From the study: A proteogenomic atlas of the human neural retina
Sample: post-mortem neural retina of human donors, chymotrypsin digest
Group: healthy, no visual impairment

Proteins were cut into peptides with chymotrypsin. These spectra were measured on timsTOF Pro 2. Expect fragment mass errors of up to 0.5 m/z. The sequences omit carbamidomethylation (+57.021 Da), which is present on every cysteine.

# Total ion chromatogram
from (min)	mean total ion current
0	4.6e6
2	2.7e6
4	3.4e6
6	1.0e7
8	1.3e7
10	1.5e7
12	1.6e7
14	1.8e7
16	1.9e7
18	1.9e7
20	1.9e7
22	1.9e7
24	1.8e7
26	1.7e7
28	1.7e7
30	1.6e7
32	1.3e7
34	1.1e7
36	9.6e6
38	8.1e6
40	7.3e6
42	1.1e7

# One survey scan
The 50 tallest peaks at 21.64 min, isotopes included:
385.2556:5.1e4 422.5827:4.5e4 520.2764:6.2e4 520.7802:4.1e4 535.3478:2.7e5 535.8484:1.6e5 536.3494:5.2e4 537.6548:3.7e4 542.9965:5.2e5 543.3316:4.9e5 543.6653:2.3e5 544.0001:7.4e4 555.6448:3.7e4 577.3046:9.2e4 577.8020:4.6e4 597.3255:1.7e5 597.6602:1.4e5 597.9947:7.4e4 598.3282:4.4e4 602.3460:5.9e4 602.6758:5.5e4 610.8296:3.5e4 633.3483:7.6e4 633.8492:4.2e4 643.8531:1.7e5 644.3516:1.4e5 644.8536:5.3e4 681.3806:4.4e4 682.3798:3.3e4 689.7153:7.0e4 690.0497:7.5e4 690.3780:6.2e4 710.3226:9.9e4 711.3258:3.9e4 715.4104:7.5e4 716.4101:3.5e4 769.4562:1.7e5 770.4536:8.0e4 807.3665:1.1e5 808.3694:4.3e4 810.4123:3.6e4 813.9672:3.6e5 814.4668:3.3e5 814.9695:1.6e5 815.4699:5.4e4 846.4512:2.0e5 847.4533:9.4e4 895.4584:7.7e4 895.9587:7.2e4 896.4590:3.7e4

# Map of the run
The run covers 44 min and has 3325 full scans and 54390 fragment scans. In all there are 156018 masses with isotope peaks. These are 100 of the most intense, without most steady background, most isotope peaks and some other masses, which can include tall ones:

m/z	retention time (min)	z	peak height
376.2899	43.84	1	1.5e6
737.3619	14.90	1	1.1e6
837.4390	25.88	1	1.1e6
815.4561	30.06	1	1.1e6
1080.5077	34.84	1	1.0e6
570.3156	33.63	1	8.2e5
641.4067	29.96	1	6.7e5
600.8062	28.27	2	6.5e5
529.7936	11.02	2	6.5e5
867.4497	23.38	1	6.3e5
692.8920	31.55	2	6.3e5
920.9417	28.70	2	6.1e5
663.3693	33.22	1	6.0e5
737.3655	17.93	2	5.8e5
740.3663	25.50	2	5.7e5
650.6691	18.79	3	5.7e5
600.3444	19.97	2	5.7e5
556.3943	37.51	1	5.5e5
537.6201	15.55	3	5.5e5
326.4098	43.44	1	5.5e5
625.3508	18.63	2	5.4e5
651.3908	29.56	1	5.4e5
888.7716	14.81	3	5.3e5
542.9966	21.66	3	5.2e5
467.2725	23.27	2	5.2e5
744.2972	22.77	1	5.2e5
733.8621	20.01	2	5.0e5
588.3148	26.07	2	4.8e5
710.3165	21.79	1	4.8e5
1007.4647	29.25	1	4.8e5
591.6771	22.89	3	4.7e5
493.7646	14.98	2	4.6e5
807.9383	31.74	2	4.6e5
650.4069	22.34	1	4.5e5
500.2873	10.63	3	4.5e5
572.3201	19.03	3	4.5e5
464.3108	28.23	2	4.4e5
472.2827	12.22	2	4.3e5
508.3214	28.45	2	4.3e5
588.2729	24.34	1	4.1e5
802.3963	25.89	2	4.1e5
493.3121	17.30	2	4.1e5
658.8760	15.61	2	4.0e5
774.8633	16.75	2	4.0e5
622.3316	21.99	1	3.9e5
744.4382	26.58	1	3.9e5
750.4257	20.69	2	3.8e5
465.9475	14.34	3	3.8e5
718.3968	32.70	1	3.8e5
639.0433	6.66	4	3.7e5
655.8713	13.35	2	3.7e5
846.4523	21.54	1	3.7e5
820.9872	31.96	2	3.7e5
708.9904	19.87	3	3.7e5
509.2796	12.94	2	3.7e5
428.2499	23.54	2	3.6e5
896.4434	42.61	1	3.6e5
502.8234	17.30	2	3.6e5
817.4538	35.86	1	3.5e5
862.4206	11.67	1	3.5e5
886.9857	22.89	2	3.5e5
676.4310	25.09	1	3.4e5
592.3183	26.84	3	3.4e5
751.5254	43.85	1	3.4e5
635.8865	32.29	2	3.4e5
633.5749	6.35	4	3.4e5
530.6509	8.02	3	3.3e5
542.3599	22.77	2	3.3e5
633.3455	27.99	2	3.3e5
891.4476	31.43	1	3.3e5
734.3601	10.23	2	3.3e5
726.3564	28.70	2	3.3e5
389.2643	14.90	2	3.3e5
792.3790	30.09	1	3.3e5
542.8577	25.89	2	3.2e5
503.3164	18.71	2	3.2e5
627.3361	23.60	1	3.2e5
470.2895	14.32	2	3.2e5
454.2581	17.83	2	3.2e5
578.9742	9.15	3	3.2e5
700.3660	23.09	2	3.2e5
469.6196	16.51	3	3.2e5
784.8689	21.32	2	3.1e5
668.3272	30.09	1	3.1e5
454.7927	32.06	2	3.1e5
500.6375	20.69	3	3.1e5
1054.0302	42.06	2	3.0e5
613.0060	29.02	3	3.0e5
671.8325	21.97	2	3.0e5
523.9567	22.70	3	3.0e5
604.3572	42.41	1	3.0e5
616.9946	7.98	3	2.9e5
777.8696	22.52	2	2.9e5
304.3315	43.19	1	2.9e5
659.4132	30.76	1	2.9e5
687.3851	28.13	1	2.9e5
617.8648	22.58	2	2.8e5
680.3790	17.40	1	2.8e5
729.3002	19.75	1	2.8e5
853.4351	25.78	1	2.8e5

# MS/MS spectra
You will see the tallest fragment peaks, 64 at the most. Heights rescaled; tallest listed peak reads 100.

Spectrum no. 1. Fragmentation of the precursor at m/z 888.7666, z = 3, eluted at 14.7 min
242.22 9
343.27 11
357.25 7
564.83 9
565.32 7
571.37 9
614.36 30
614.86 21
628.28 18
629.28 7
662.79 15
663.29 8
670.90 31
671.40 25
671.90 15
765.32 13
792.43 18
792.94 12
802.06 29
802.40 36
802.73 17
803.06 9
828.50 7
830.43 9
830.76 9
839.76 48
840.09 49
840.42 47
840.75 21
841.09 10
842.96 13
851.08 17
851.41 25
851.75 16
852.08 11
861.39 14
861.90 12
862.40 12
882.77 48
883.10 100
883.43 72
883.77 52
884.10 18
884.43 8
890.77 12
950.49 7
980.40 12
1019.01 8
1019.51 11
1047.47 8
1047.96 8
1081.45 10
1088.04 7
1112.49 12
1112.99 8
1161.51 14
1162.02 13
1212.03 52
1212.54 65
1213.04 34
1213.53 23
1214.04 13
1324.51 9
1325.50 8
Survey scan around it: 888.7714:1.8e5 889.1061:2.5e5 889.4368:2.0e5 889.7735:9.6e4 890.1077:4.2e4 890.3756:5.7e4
Candidate: IKTVETRDGQVINETSQHHDDLE
Chance of being right: 0.99
Ion assignments:
242.22 9 b2+
343.27 11 b3+
357.25 7 ?
564.83 9 b10++
565.32 7 ?
571.37 9 b5+
614.36 30 b11++
614.86 21 ?
628.28 18 y5+
629.28 7 y5+ M+1
662.79 15 y11++
663.29 8 ?
670.90 31 b12++
671.40 25 ?
671.90 15 ?
765.32 13 y6+
792.43 18 b14++
792.94 12 ?
802.06 29 ?
802.40 36 b21+++
802.73 17 ?
803.06 9 ?
828.50 7 b7+
830.43 9 ?
830.76 9 ?
839.76 48 ?
840.09 49 b22+++
840.42 47 ?
840.75 21 ?
841.09 10 ?
842.96 13 b15++
851.08 17 ?
851.41 25 y22+++
851.75 16 ?
852.08 11 ?
861.39 14 y15++
861.90 12 ?
862.40 12 ?
882.77 48 ?
883.10 100 p-H2O+++
883.43 72 ?
883.77 52 ?
884.10 18 ?
884.43 8 ?
890.77 12 ?
950.49 7 b17++
980.40 12 y8+
1019.01 8 ?
1019.51 11 b18++
1047.47 8 ?
1047.96 8 y18++
1081.45 10 y9+
1088.04 7 b19++
1112.49 12 y19++
1112.99 8 ?
1161.51 14 y20++
1162.02 13 ?
1212.03 52 ?
1212.54 65 y21++
1213.04 34 ?
1213.53 23 ?
1214.04 13 ?
1324.51 9 y11+
1325.50 8 y11+ M+1

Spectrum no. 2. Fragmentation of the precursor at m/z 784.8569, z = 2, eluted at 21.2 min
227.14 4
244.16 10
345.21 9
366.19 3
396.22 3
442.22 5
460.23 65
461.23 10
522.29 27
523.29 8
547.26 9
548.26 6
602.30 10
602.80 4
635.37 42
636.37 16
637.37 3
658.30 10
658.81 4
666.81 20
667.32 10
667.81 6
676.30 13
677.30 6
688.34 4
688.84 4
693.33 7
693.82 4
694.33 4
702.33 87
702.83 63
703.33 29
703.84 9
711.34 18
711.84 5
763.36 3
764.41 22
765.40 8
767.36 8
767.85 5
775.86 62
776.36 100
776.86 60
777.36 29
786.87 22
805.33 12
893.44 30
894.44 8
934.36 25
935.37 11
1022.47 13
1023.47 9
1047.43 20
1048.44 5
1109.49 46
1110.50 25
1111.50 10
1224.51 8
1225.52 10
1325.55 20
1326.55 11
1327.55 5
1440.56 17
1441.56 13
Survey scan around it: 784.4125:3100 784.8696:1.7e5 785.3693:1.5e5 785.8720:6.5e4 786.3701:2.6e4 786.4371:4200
Candidate: KDTDSEEEIREAF
Chance of being right: 0.99
Ion assignments:
227.14 4 b2-NH3+
244.16 10 b2+
345.21 9 b3+
366.19 3 y3+
396.22 3 ?
442.22 5 b4-H2O+
460.23 65 b4+
461.23 10 b4+ M+1
522.29 27 y4+
523.29 8 y4+ M+1
547.26 9 b5+
548.26 6 ?
602.30 10 b10++
602.80 4 ?
635.37 42 y5+
636.37 16 y5+ M+1
637.37 3 ?
658.30 10 b6-H2O+
658.81 4 ?
666.81 20 b11++
667.32 10 ?
667.81 6 ?
676.30 13 b6+
677.30 6 b6+ M+1
688.34 4 ?
688.84 4 ?
693.33 7 ?
693.82 4 ?
694.33 4 ?
702.33 87 b12++
702.83 63 ?
703.33 29 ?
703.84 9 ?
711.34 18 ?
711.84 5 y12-H2O++
763.36 3 ?
764.41 22 y6+
765.40 8 y6+ M+1
767.36 8 ?
767.85 5 ?
775.86 62 p-H2O++
776.36 100 ?
776.86 60 ?
777.36 29 ?
786.87 22 ?
805.33 12 b7+
893.44 30 y7+
894.44 8 y7+ M+1
934.36 25 b8+
935.37 11 b8+ M+1
1022.47 13 y8+
1023.47 9 y8+ M+1
1047.43 20 b9+
1048.44 5 b9+ M+1
1109.49 46 y9+
1110.50 25 y9+ M+1
1111.50 10 ?
1224.51 8 y10+
1225.52 10 ?
1325.55 20 y11+
1326.55 11 y11+ M+1
1327.55 5 ?
1440.56 17 y12+
1441.56 13 y12+ M+1

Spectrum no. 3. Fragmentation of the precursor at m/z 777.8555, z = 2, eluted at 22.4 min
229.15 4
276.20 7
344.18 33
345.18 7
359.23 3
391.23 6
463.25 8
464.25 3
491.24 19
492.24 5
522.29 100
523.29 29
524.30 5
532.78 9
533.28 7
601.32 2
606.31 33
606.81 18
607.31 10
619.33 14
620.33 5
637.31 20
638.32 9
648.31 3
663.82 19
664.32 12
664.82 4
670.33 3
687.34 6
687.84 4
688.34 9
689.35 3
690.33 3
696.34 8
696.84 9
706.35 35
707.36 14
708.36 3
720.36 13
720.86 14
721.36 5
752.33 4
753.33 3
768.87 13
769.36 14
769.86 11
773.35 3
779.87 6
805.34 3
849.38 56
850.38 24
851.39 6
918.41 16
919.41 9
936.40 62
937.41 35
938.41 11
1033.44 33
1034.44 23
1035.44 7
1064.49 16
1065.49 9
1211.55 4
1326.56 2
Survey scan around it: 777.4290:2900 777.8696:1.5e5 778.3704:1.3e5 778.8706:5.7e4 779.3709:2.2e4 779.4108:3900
Candidate: DLDFKSPDDPSRY
Chance of being right: 0.99
Ion assignments:
229.15 4 b2+
276.20 7 ?
344.18 33 b3+
345.18 7 ?
359.23 3 ?
391.23 6 ?
463.25 8 a4+
464.25 3 ?
491.24 19 b4+
492.24 5 b4+ M+1
522.29 100 y4+
523.29 29 y4+ M+1
524.30 5 ?
532.78 9 y9++
533.28 7 ?
601.32 2 b5-H2O+
606.31 33 y10++
606.81 18 ?
607.31 10 ?
619.33 14 b5+
620.33 5 ?
637.31 20 y5+
638.32 9 y5+ M+1
648.31 3 ?
663.82 19 y11++
664.32 12 ?
664.82 4 ?
670.33 3 ?
687.34 6 b12++
687.84 4 ?
688.34 9 b6-H2O+
689.35 3 ?
690.33 3 ?
696.34 8 ?
696.84 9 ?
706.35 35 b6+
707.36 14 b6+ M+1
708.36 3 ?
720.36 13 y12++
720.86 14 ?
721.36 5 ?
752.33 4 y6+
753.33 3 ?
768.87 13 p-H2O++
769.36 14 ?
769.86 11 ?
773.35 3 ?
779.87 6 ?
805.34 3 ?
849.38 56 y7+
850.38 24 y7+ M+1
851.39 6 ?
918.41 16 b8+
919.41 9 ?
936.40 62 y8+
937.41 35 y8+ M+1
938.41 11 ?
1033.44 33 b9+
1034.44 23 b9+ M+1
1035.44 7 ?
1064.49 16 y9+
1065.49 9 y9+ M+1
1211.55 4 y10+
1326.56 2 y11+

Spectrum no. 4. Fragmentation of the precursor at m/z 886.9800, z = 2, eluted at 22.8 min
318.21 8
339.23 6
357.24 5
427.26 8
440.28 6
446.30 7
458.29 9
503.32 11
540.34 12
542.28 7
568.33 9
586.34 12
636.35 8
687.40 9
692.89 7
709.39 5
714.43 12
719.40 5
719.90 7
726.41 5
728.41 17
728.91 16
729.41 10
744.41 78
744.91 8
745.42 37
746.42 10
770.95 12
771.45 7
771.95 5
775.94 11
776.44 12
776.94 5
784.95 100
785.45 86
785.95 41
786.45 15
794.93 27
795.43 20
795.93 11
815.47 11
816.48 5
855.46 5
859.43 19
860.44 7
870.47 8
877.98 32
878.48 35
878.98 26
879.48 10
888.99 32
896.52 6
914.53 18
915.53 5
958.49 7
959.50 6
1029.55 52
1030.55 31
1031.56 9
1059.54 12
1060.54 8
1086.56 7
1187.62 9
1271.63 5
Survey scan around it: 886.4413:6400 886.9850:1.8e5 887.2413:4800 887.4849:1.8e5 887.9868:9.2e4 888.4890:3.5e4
Candidate: AITATQKTVDGPSGKLW
Chance of being right: 0.99
Ion assignments:
318.21 8 y2+
339.23 6 b4-H2O+
357.24 5 b4+
427.26 8 ?
440.28 6 b5-H2O+
446.30 7 y3+
458.29 9 b5+
503.32 11 y4+
540.34 12 ?
542.28 7 ?
568.33 9 b6-H2O+
586.34 12 b6+
636.35 8 ?
687.40 9 y6+
692.89 7 ?
709.39 5 ?
714.43 12 b7+
719.40 5 ?
719.90 7 ?
726.41 5 y7-H2O+
728.41 17 b15++
728.91 16 ?
729.41 10 ?
744.41 78 y7+
744.91 8 ?
745.42 37 ?
746.42 10 ?
770.95 12 ?
771.45 7 ?
771.95 5 ?
775.94 11 ?
776.44 12 ?
776.94 5 ?
784.95 100 b16++
785.45 86 ?
785.95 41 ?
786.45 15 ?
794.93 27 y15++
795.43 20 ?
795.93 11 ?
815.47 11 b8+
816.48 5 b8+ M+1
855.46 5 ?
859.43 19 y8+
860.44 7 y8+ M+1
870.47 8 ?
877.98 32 p-H2O++
878.48 35 ?
878.98 26 ?
879.48 10 ?
888.99 32 ?
896.52 6 b9-H2O+
914.53 18 b9+
915.53 5 b9+ M+1
958.49 7 y9+
959.50 6 ?
1029.55 52 b10+
1030.55 31 b10+ M+1
1031.56 9 ?
1059.54 12 y10+
1060.54 8 y10+ M+1
1086.56 7 b11+
1187.62 9 y11+
1271.63 5 ?

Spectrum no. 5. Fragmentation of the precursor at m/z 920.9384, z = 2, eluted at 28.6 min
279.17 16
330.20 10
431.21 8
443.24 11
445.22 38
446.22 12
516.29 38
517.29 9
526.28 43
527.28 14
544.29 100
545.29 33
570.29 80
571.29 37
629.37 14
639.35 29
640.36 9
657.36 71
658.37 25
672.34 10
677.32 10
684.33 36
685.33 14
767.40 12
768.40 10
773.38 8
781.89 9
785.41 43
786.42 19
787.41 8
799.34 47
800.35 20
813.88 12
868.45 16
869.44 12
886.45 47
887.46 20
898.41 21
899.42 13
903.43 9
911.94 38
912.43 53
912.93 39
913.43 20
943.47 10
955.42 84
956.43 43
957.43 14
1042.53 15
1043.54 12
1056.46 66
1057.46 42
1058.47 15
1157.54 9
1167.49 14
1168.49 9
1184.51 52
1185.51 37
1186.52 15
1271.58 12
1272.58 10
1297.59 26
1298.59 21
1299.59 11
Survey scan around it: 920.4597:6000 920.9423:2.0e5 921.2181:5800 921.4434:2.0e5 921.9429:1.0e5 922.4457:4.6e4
Candidate: TLDDVIQTGVDNPGHPY
Chance of being right: 0.99
Ion assignments:
279.17 16 y2+
330.20 10 b3+
431.21 8 ?
443.24 11 ?
445.22 38 b4+
446.22 12 b4+ M+1
516.29 38 a5+
517.29 9 ?
526.28 43 b5-H2O+
527.28 14 b5-H2O+ M+1
544.29 100 b5+
545.29 33 b5+ M+1
570.29 80 y5+
571.29 37 y5+ M+1
629.37 14 a6+
639.35 29 b6-H2O+
640.36 9 b6-H2O+ M+1
657.36 71 b6+
658.37 25 b6+ M+1
672.34 10 ?
677.32 10 ?
684.33 36 y6+
685.33 14 y6+ M+1
767.40 12 b7-H2O+
768.40 10 ?
773.38 8 ?
781.89 9 b15++
785.41 43 b7+
786.42 19 b7+ M+1
787.41 8 ?
799.34 47 y7+
800.35 20 y7+ M+1
813.88 12 y15++
868.45 16 b8-H2O+
869.44 12 ?
886.45 47 b8+
887.46 20 b8+ M+1
898.41 21 y8+
899.42 13 y8+ M+1
903.43 9 ?
911.94 38 p-H2O++
912.43 53 ?
912.93 39 ?
913.43 20 ?
943.47 10 b9+
955.42 84 y9+
956.43 43 y9+ M+1
957.43 14 ?
1042.53 15 b10+
1043.54 12 b10+ M+1
1056.46 66 y10+
1057.46 42 y10+ M+1
1058.47 15 ?
1157.54 9 b11+
1167.49 14 y11-NH3+
1168.49 9 y11-NH3+ M+1
1184.51 52 y11+
1185.51 37 y11+ M+1
1186.52 15 ?
1271.58 12 b12+
1272.58 10 b12+ M+1
1297.59 26 y12+
1298.59 21 y12+ M+1
1299.59 11 ?

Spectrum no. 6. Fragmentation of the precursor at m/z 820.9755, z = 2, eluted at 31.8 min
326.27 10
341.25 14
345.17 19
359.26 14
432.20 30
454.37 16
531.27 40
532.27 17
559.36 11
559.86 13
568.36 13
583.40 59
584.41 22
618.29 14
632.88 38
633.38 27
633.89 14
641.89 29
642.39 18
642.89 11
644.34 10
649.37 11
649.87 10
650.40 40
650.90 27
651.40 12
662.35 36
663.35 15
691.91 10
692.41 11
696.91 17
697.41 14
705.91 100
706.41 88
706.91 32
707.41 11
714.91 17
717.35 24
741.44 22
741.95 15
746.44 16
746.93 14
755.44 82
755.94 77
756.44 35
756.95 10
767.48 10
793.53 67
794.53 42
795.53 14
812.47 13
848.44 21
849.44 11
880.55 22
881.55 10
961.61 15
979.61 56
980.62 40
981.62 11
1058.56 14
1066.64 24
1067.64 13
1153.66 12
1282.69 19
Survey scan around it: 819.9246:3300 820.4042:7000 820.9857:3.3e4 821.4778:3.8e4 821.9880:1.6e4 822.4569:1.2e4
Candidate: IVLKEPISVSSEQVL
Chance of being right: 0.99
Ion assignments:
326.27 10 b3+
341.25 14 y3-H2O+
345.17 19 ?
359.26 14 y3+
432.20 30 ?
454.37 16 b4+
531.27 40 ?
532.27 17 ?
559.36 11 ?
559.86 13 ?
568.36 13 ?
583.40 59 b5+
584.41 22 b5+ M+1
618.29 14 ?
632.88 38 ?
633.38 27 ?
633.89 14 ?
641.89 29 ?
642.39 18 ?
642.89 11 ?
644.34 10 y6-H2O+
649.37 11 ?
649.87 10 ?
650.40 40 ?
650.90 27 ?
651.40 12 ?
662.35 36 y6+
663.35 15 ?
691.91 10 ?
692.41 11 ?
696.91 17 ?
697.41 14 ?
705.91 100 b13++ or y13-H2O++
706.41 88 ?
706.91 32 ?
707.41 11 ?
714.91 17 y13++
717.35 24 ?
741.44 22 ?
741.95 15 ?
746.44 16 ?
746.93 14 ?
755.44 82 b14++ or y14-H2O++
755.94 77 ?
756.44 35 ?
756.95 10 ?
767.48 10 ?
793.53 67 b7+
794.53 42 b7+ M+1
795.53 14 ?
812.47 13 ?
848.44 21 y8+
849.44 11 y8+ M+1
880.55 22 b8+
881.55 10 b8+ M+1
961.61 15 y9+ or b9-H2O+
979.61 56 b9+
980.62 40 b9+ M+1
981.62 11 ?
1058.56 14 y10+
1066.64 24 b10+
1067.64 13 b10+ M+1
1153.66 12 b11+
1282.69 19 b12+

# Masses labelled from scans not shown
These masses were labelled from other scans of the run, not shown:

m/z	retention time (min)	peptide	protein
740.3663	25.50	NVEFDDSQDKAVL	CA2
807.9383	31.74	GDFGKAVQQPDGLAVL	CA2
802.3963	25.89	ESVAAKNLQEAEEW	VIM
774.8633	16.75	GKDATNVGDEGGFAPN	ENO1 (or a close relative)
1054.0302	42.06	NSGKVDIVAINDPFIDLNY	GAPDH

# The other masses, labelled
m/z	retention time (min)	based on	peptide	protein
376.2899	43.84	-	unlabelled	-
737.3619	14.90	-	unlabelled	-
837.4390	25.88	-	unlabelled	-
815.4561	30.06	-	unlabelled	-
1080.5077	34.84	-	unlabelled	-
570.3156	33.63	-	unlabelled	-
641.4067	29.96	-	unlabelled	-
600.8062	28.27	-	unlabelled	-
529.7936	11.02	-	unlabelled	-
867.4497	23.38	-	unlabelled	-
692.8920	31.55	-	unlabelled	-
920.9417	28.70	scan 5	TLDDVIQTGVDNPGHPY	CKB
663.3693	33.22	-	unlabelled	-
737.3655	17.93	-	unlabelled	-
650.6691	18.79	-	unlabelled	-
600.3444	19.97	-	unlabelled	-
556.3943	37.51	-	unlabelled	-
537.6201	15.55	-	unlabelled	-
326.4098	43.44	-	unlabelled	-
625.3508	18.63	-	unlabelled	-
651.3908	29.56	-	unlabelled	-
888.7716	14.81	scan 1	IKTVETRDGQVINETSQHHDDLE	VIM
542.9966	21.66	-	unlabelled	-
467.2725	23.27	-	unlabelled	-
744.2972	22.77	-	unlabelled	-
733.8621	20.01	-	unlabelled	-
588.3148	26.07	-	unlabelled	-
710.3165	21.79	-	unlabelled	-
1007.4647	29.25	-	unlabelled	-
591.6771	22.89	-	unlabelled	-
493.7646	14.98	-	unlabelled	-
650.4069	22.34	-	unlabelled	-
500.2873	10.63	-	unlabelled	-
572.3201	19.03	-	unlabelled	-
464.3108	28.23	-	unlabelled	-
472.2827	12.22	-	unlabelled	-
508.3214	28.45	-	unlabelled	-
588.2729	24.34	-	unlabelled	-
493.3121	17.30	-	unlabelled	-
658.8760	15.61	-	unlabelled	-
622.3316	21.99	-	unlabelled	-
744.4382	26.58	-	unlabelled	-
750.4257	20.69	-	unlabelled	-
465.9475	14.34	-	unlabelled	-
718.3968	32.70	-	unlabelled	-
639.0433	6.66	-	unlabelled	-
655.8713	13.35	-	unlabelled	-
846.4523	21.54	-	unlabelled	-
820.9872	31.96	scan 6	IVLKEPISVSSEQVL	CA2
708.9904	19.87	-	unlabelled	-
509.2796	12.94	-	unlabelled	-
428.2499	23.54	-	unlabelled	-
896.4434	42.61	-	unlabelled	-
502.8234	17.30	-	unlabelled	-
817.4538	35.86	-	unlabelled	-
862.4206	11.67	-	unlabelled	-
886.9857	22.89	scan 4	AITATQKTVDGPSGKLW	GAPDH
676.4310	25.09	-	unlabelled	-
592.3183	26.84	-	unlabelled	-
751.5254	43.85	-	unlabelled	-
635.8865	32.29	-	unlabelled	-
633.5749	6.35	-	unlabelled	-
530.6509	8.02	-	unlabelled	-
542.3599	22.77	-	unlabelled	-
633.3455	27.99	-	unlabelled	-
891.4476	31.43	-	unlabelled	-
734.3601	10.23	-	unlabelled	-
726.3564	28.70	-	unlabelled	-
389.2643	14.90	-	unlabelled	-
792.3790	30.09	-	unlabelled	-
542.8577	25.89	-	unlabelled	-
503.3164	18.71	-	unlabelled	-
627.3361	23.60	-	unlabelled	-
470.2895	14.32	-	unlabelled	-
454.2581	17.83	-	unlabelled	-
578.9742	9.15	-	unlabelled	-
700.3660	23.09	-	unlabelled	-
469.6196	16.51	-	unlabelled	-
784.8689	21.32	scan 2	KDTDSEEEIREAF	CALM1
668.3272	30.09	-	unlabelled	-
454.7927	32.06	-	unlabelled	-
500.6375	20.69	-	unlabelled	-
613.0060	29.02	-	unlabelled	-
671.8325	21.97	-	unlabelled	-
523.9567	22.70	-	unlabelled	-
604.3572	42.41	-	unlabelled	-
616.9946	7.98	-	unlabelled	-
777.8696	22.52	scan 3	DLDFKSPDDPSRY	ENO1
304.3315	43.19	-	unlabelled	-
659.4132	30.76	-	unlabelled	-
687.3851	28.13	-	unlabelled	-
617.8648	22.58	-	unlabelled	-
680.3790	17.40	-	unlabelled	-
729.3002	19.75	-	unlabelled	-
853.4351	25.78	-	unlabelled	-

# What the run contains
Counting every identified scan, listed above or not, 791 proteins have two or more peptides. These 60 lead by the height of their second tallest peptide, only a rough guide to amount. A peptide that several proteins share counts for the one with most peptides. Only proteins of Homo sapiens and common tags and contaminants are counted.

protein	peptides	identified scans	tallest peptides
Carbonic anhydrase 2 (CA2, P00918)	57	166	5.7e5 4.6e5 3.7e5
Vimentin (VIM, P08670)	133	296	5.3e5 4.1e5 2.5e5
Glyceraldehyde-3-phosphate dehydrogenase (GAPDH, P04406)	114	360	3.6e5 3.5e5 3.0e5
Alpha-enolase (ENO1, P06733)	110	244	4.0e5 2.9e5 1.6e5
Creatine kinase B-type (CKB, P12277)	84	248	6.1e5 2.6e5 1.6e5
Tubulin beta-4B chain (TUBB4B, P68371)	77	166	2.5e5 2.2e5 1.6e5
Calmodulin-1 (CALM1, P0DP23)	17	54	3.1e5 1.7e5 9.1e4
Alpha-crystallin A chain (CRYAA, P02489)	29	65	1.5e5 1.5e5 7.9e4
ATP synthase F(1) complex subunit beta, mitochondrial (ATP5F1B, P06576)	82	194	1.4e5 1.4e5 1.4e5
S-arrestin (SAG, P10523)	96	242	1.4e5 1.2e5 1.1e5
Heterogeneous nuclear ribonucleoproteins A2/B1 (HNRNPA2B1, P22626)	56	149	2.6e5 1.2e5 9.5e4
Tubulin alpha-1B chain (TUBA1B, P68363) (or a close relative)	61	126	1.7e5 1.2e5 9.7e4
Gamma-enolase (ENO2, P09104)	46	91	1.3e5 1.2e5 7.9e4
Tubulin beta-2A chain (TUBB2A, Q13885)	10	22	1.2e5 1.1e5 6.1e4
Triosephosphate isomerase (TPI1, P60174)	36	75	1.2e5 9.8e4 9.7e4
Histone H2B type 1-D (H2BC5, P58876)	29	82	1.6e5 9.6e4 8.8e4
Chymotrypsinogen A (P00766, Bos taurus), a common contaminant	30	61	2.2e5 9.4e4 9.1e4
Glial fibrillary acidic protein (GFAP, P14136)	53	98	2.2e5 7.4e4 5.3e4
Microtubule-associated protein 1B (MAP1B, P46821)	107	197	8.1e4 7.3e4 7.3e4
Microtubule-associated protein 2 (MAP2, P11137)	72	132	1.1e5 7.2e4 4.0e4
Heterogeneous nuclear ribonucleoproteins C1/C2 (HNRNPC, P07910)	16	38	8.0e4 7.1e4 5.2e4
Reticulon-4 (RTN4, Q9NQC3)	44	73	7.8e4 6.4e4 6.1e4
Cold-inducible RNA-binding protein (CIRBP, Q14011)	12	26	2.4e5 6.4e4 3.3e4
Hemoglobin subunit beta (HBB, P68871)	31	75	7.9e4 5.7e4 5.7e4
Hemoglobin subunit alpha (HBA1, P69905)	31	87	1.2e5 5.2e4 3.8e4
Peroxiredoxin-1 (PRDX1, Q06830)	13	24	7.6e4 5.2e4 1.3e4
Protein SET (SET, Q01105)	20	46	5.9e4 4.8e4 4.5e4
Serine/arginine-rich splicing factor 1 (SRSF1, Q07955)	12	24	1.2e5 4.8e4 1.8e4
Heterogeneous nuclear ribonucleoprotein D0 (HNRNPD, Q14103)	21	54	7.9e4 4.7e4 3.5e4
Neurofilament medium polypeptide (NEFM, P07197)	28	45	6.8e4 4.7e4 1.9e4
Acidic leucine-rich nuclear phosphoprotein 32 family member A (ANP32A, P39687)	19	35	4.9e4 4.7e4 4.0e4
Inorganic pyrophosphatase (PPA1, Q15181)	11	17	5.1e4 4.7e4 1.5e4
14-3-3 protein zeta/delta (YWHAZ, P63104)	7	12	1.0e5 4.6e4 2.6e4
Far upstream element-binding protein 1 (FUBP1, Q96AE4)	16	39	6.0e4 4.4e4 2.7e4
Neurofilament light polypeptide (NEFL, P07196)	28	51	2.5e5 4.3e4 1.3e4
Band 4.1-like protein 2 (EPB41L2, O43491)	14	25	5.9e4 4.3e4 1.8e4
Tubulin beta chain (TUBB, P07437)	9	19	6.6e4 4.3e4 2.1e4
UV excision repair protein RAD23 homolog B (RAD23B, P54727)	19	36	1.2e5 4.1e4 2.6e4
Heterogeneous nuclear ribonucleoprotein K (HNRNPK, P61978)	23	43	1.1e5 4.0e4 2.2e4
Alpha-internexin (INA, Q16352)	44	78	4.1e4 3.9e4 2.6e4
Nucleolin (NCL, P19338)	36	76	1.1e5 3.9e4 3.2e4
RNA-binding motif protein, X chromosome (RBMX, P38159)	19	43	9.2e4 3.9e4 3.7e4
Superoxide dismutase [Cu-Zn] (SOD1, P00441)	17	41	4.6e5 3.9e4 2.3e4
Recoverin (RCVRN, P35243)	32	75	5.9e4 3.8e4 2.4e4
14-3-3 protein beta/alpha (YWHAB, P31946)	21	38	1.1e5 3.8e4 3.4e4
Lamin-B2 (LMNB2, Q03252)	47	80	4.6e4 3.6e4 2.0e4
Heat shock cognate 71 kDa protein (HSPA8, P11142)	30	46	5.9e4 3.6e4 2.7e4
Beta-synuclein (SNCB, Q16143)	27	55	3.7e4 3.5e4 1.8e4
Caprin-1 (CAPRIN1, Q14444)	11	13	5.0e4 3.5e4 8700
Parkinson disease protein 7 (PARK7, Q99497)	26	56	1.1e5 3.4e4 3.0e4
Phosphoglycerate mutase 1 (PGAM1, P18669)	26	49	3.7e4 3.4e4 1.7e4
RNA-binding protein FUS (FUS, P35637)	33	62	5.9e4 3.3e4 3.0e4
Transaldolase (TALDO1, P37837)	29	46	6.7e4 3.3e4 2.4e4
Phosphatidylethanolamine-binding protein 1 (PEBP1, P30086)	23	42	1.1e5 3.3e4 3.1e4
ATP synthase F(1) complex subunit delta, mitochondrial (ATP5F1D, P30049)	16	37	4.3e4 3.3e4 2.8e4
Y-box-binding protein 1 (YBX1, P67809)	17	31	3.5e4 3.3e4 3.0e4
V-type proton ATPase subunit F (ATP6V1F, Q16864)	5	11	4.0e4 3.3e4 8500
Dihydropyrimidinase-related protein 2 (DPYSL2, Q16555)	20	42	5.1e4 3.2e4 2.6e4
Lactoylglutathione lyase (GLO1, Q04760)	19	37	7.2e4 3.2e4 2.8e4
Cytochrome c oxidase subunit 5A, mitochondrial (COX5A, P20674)	12	15	4.6e4 3.2e4 1.6e4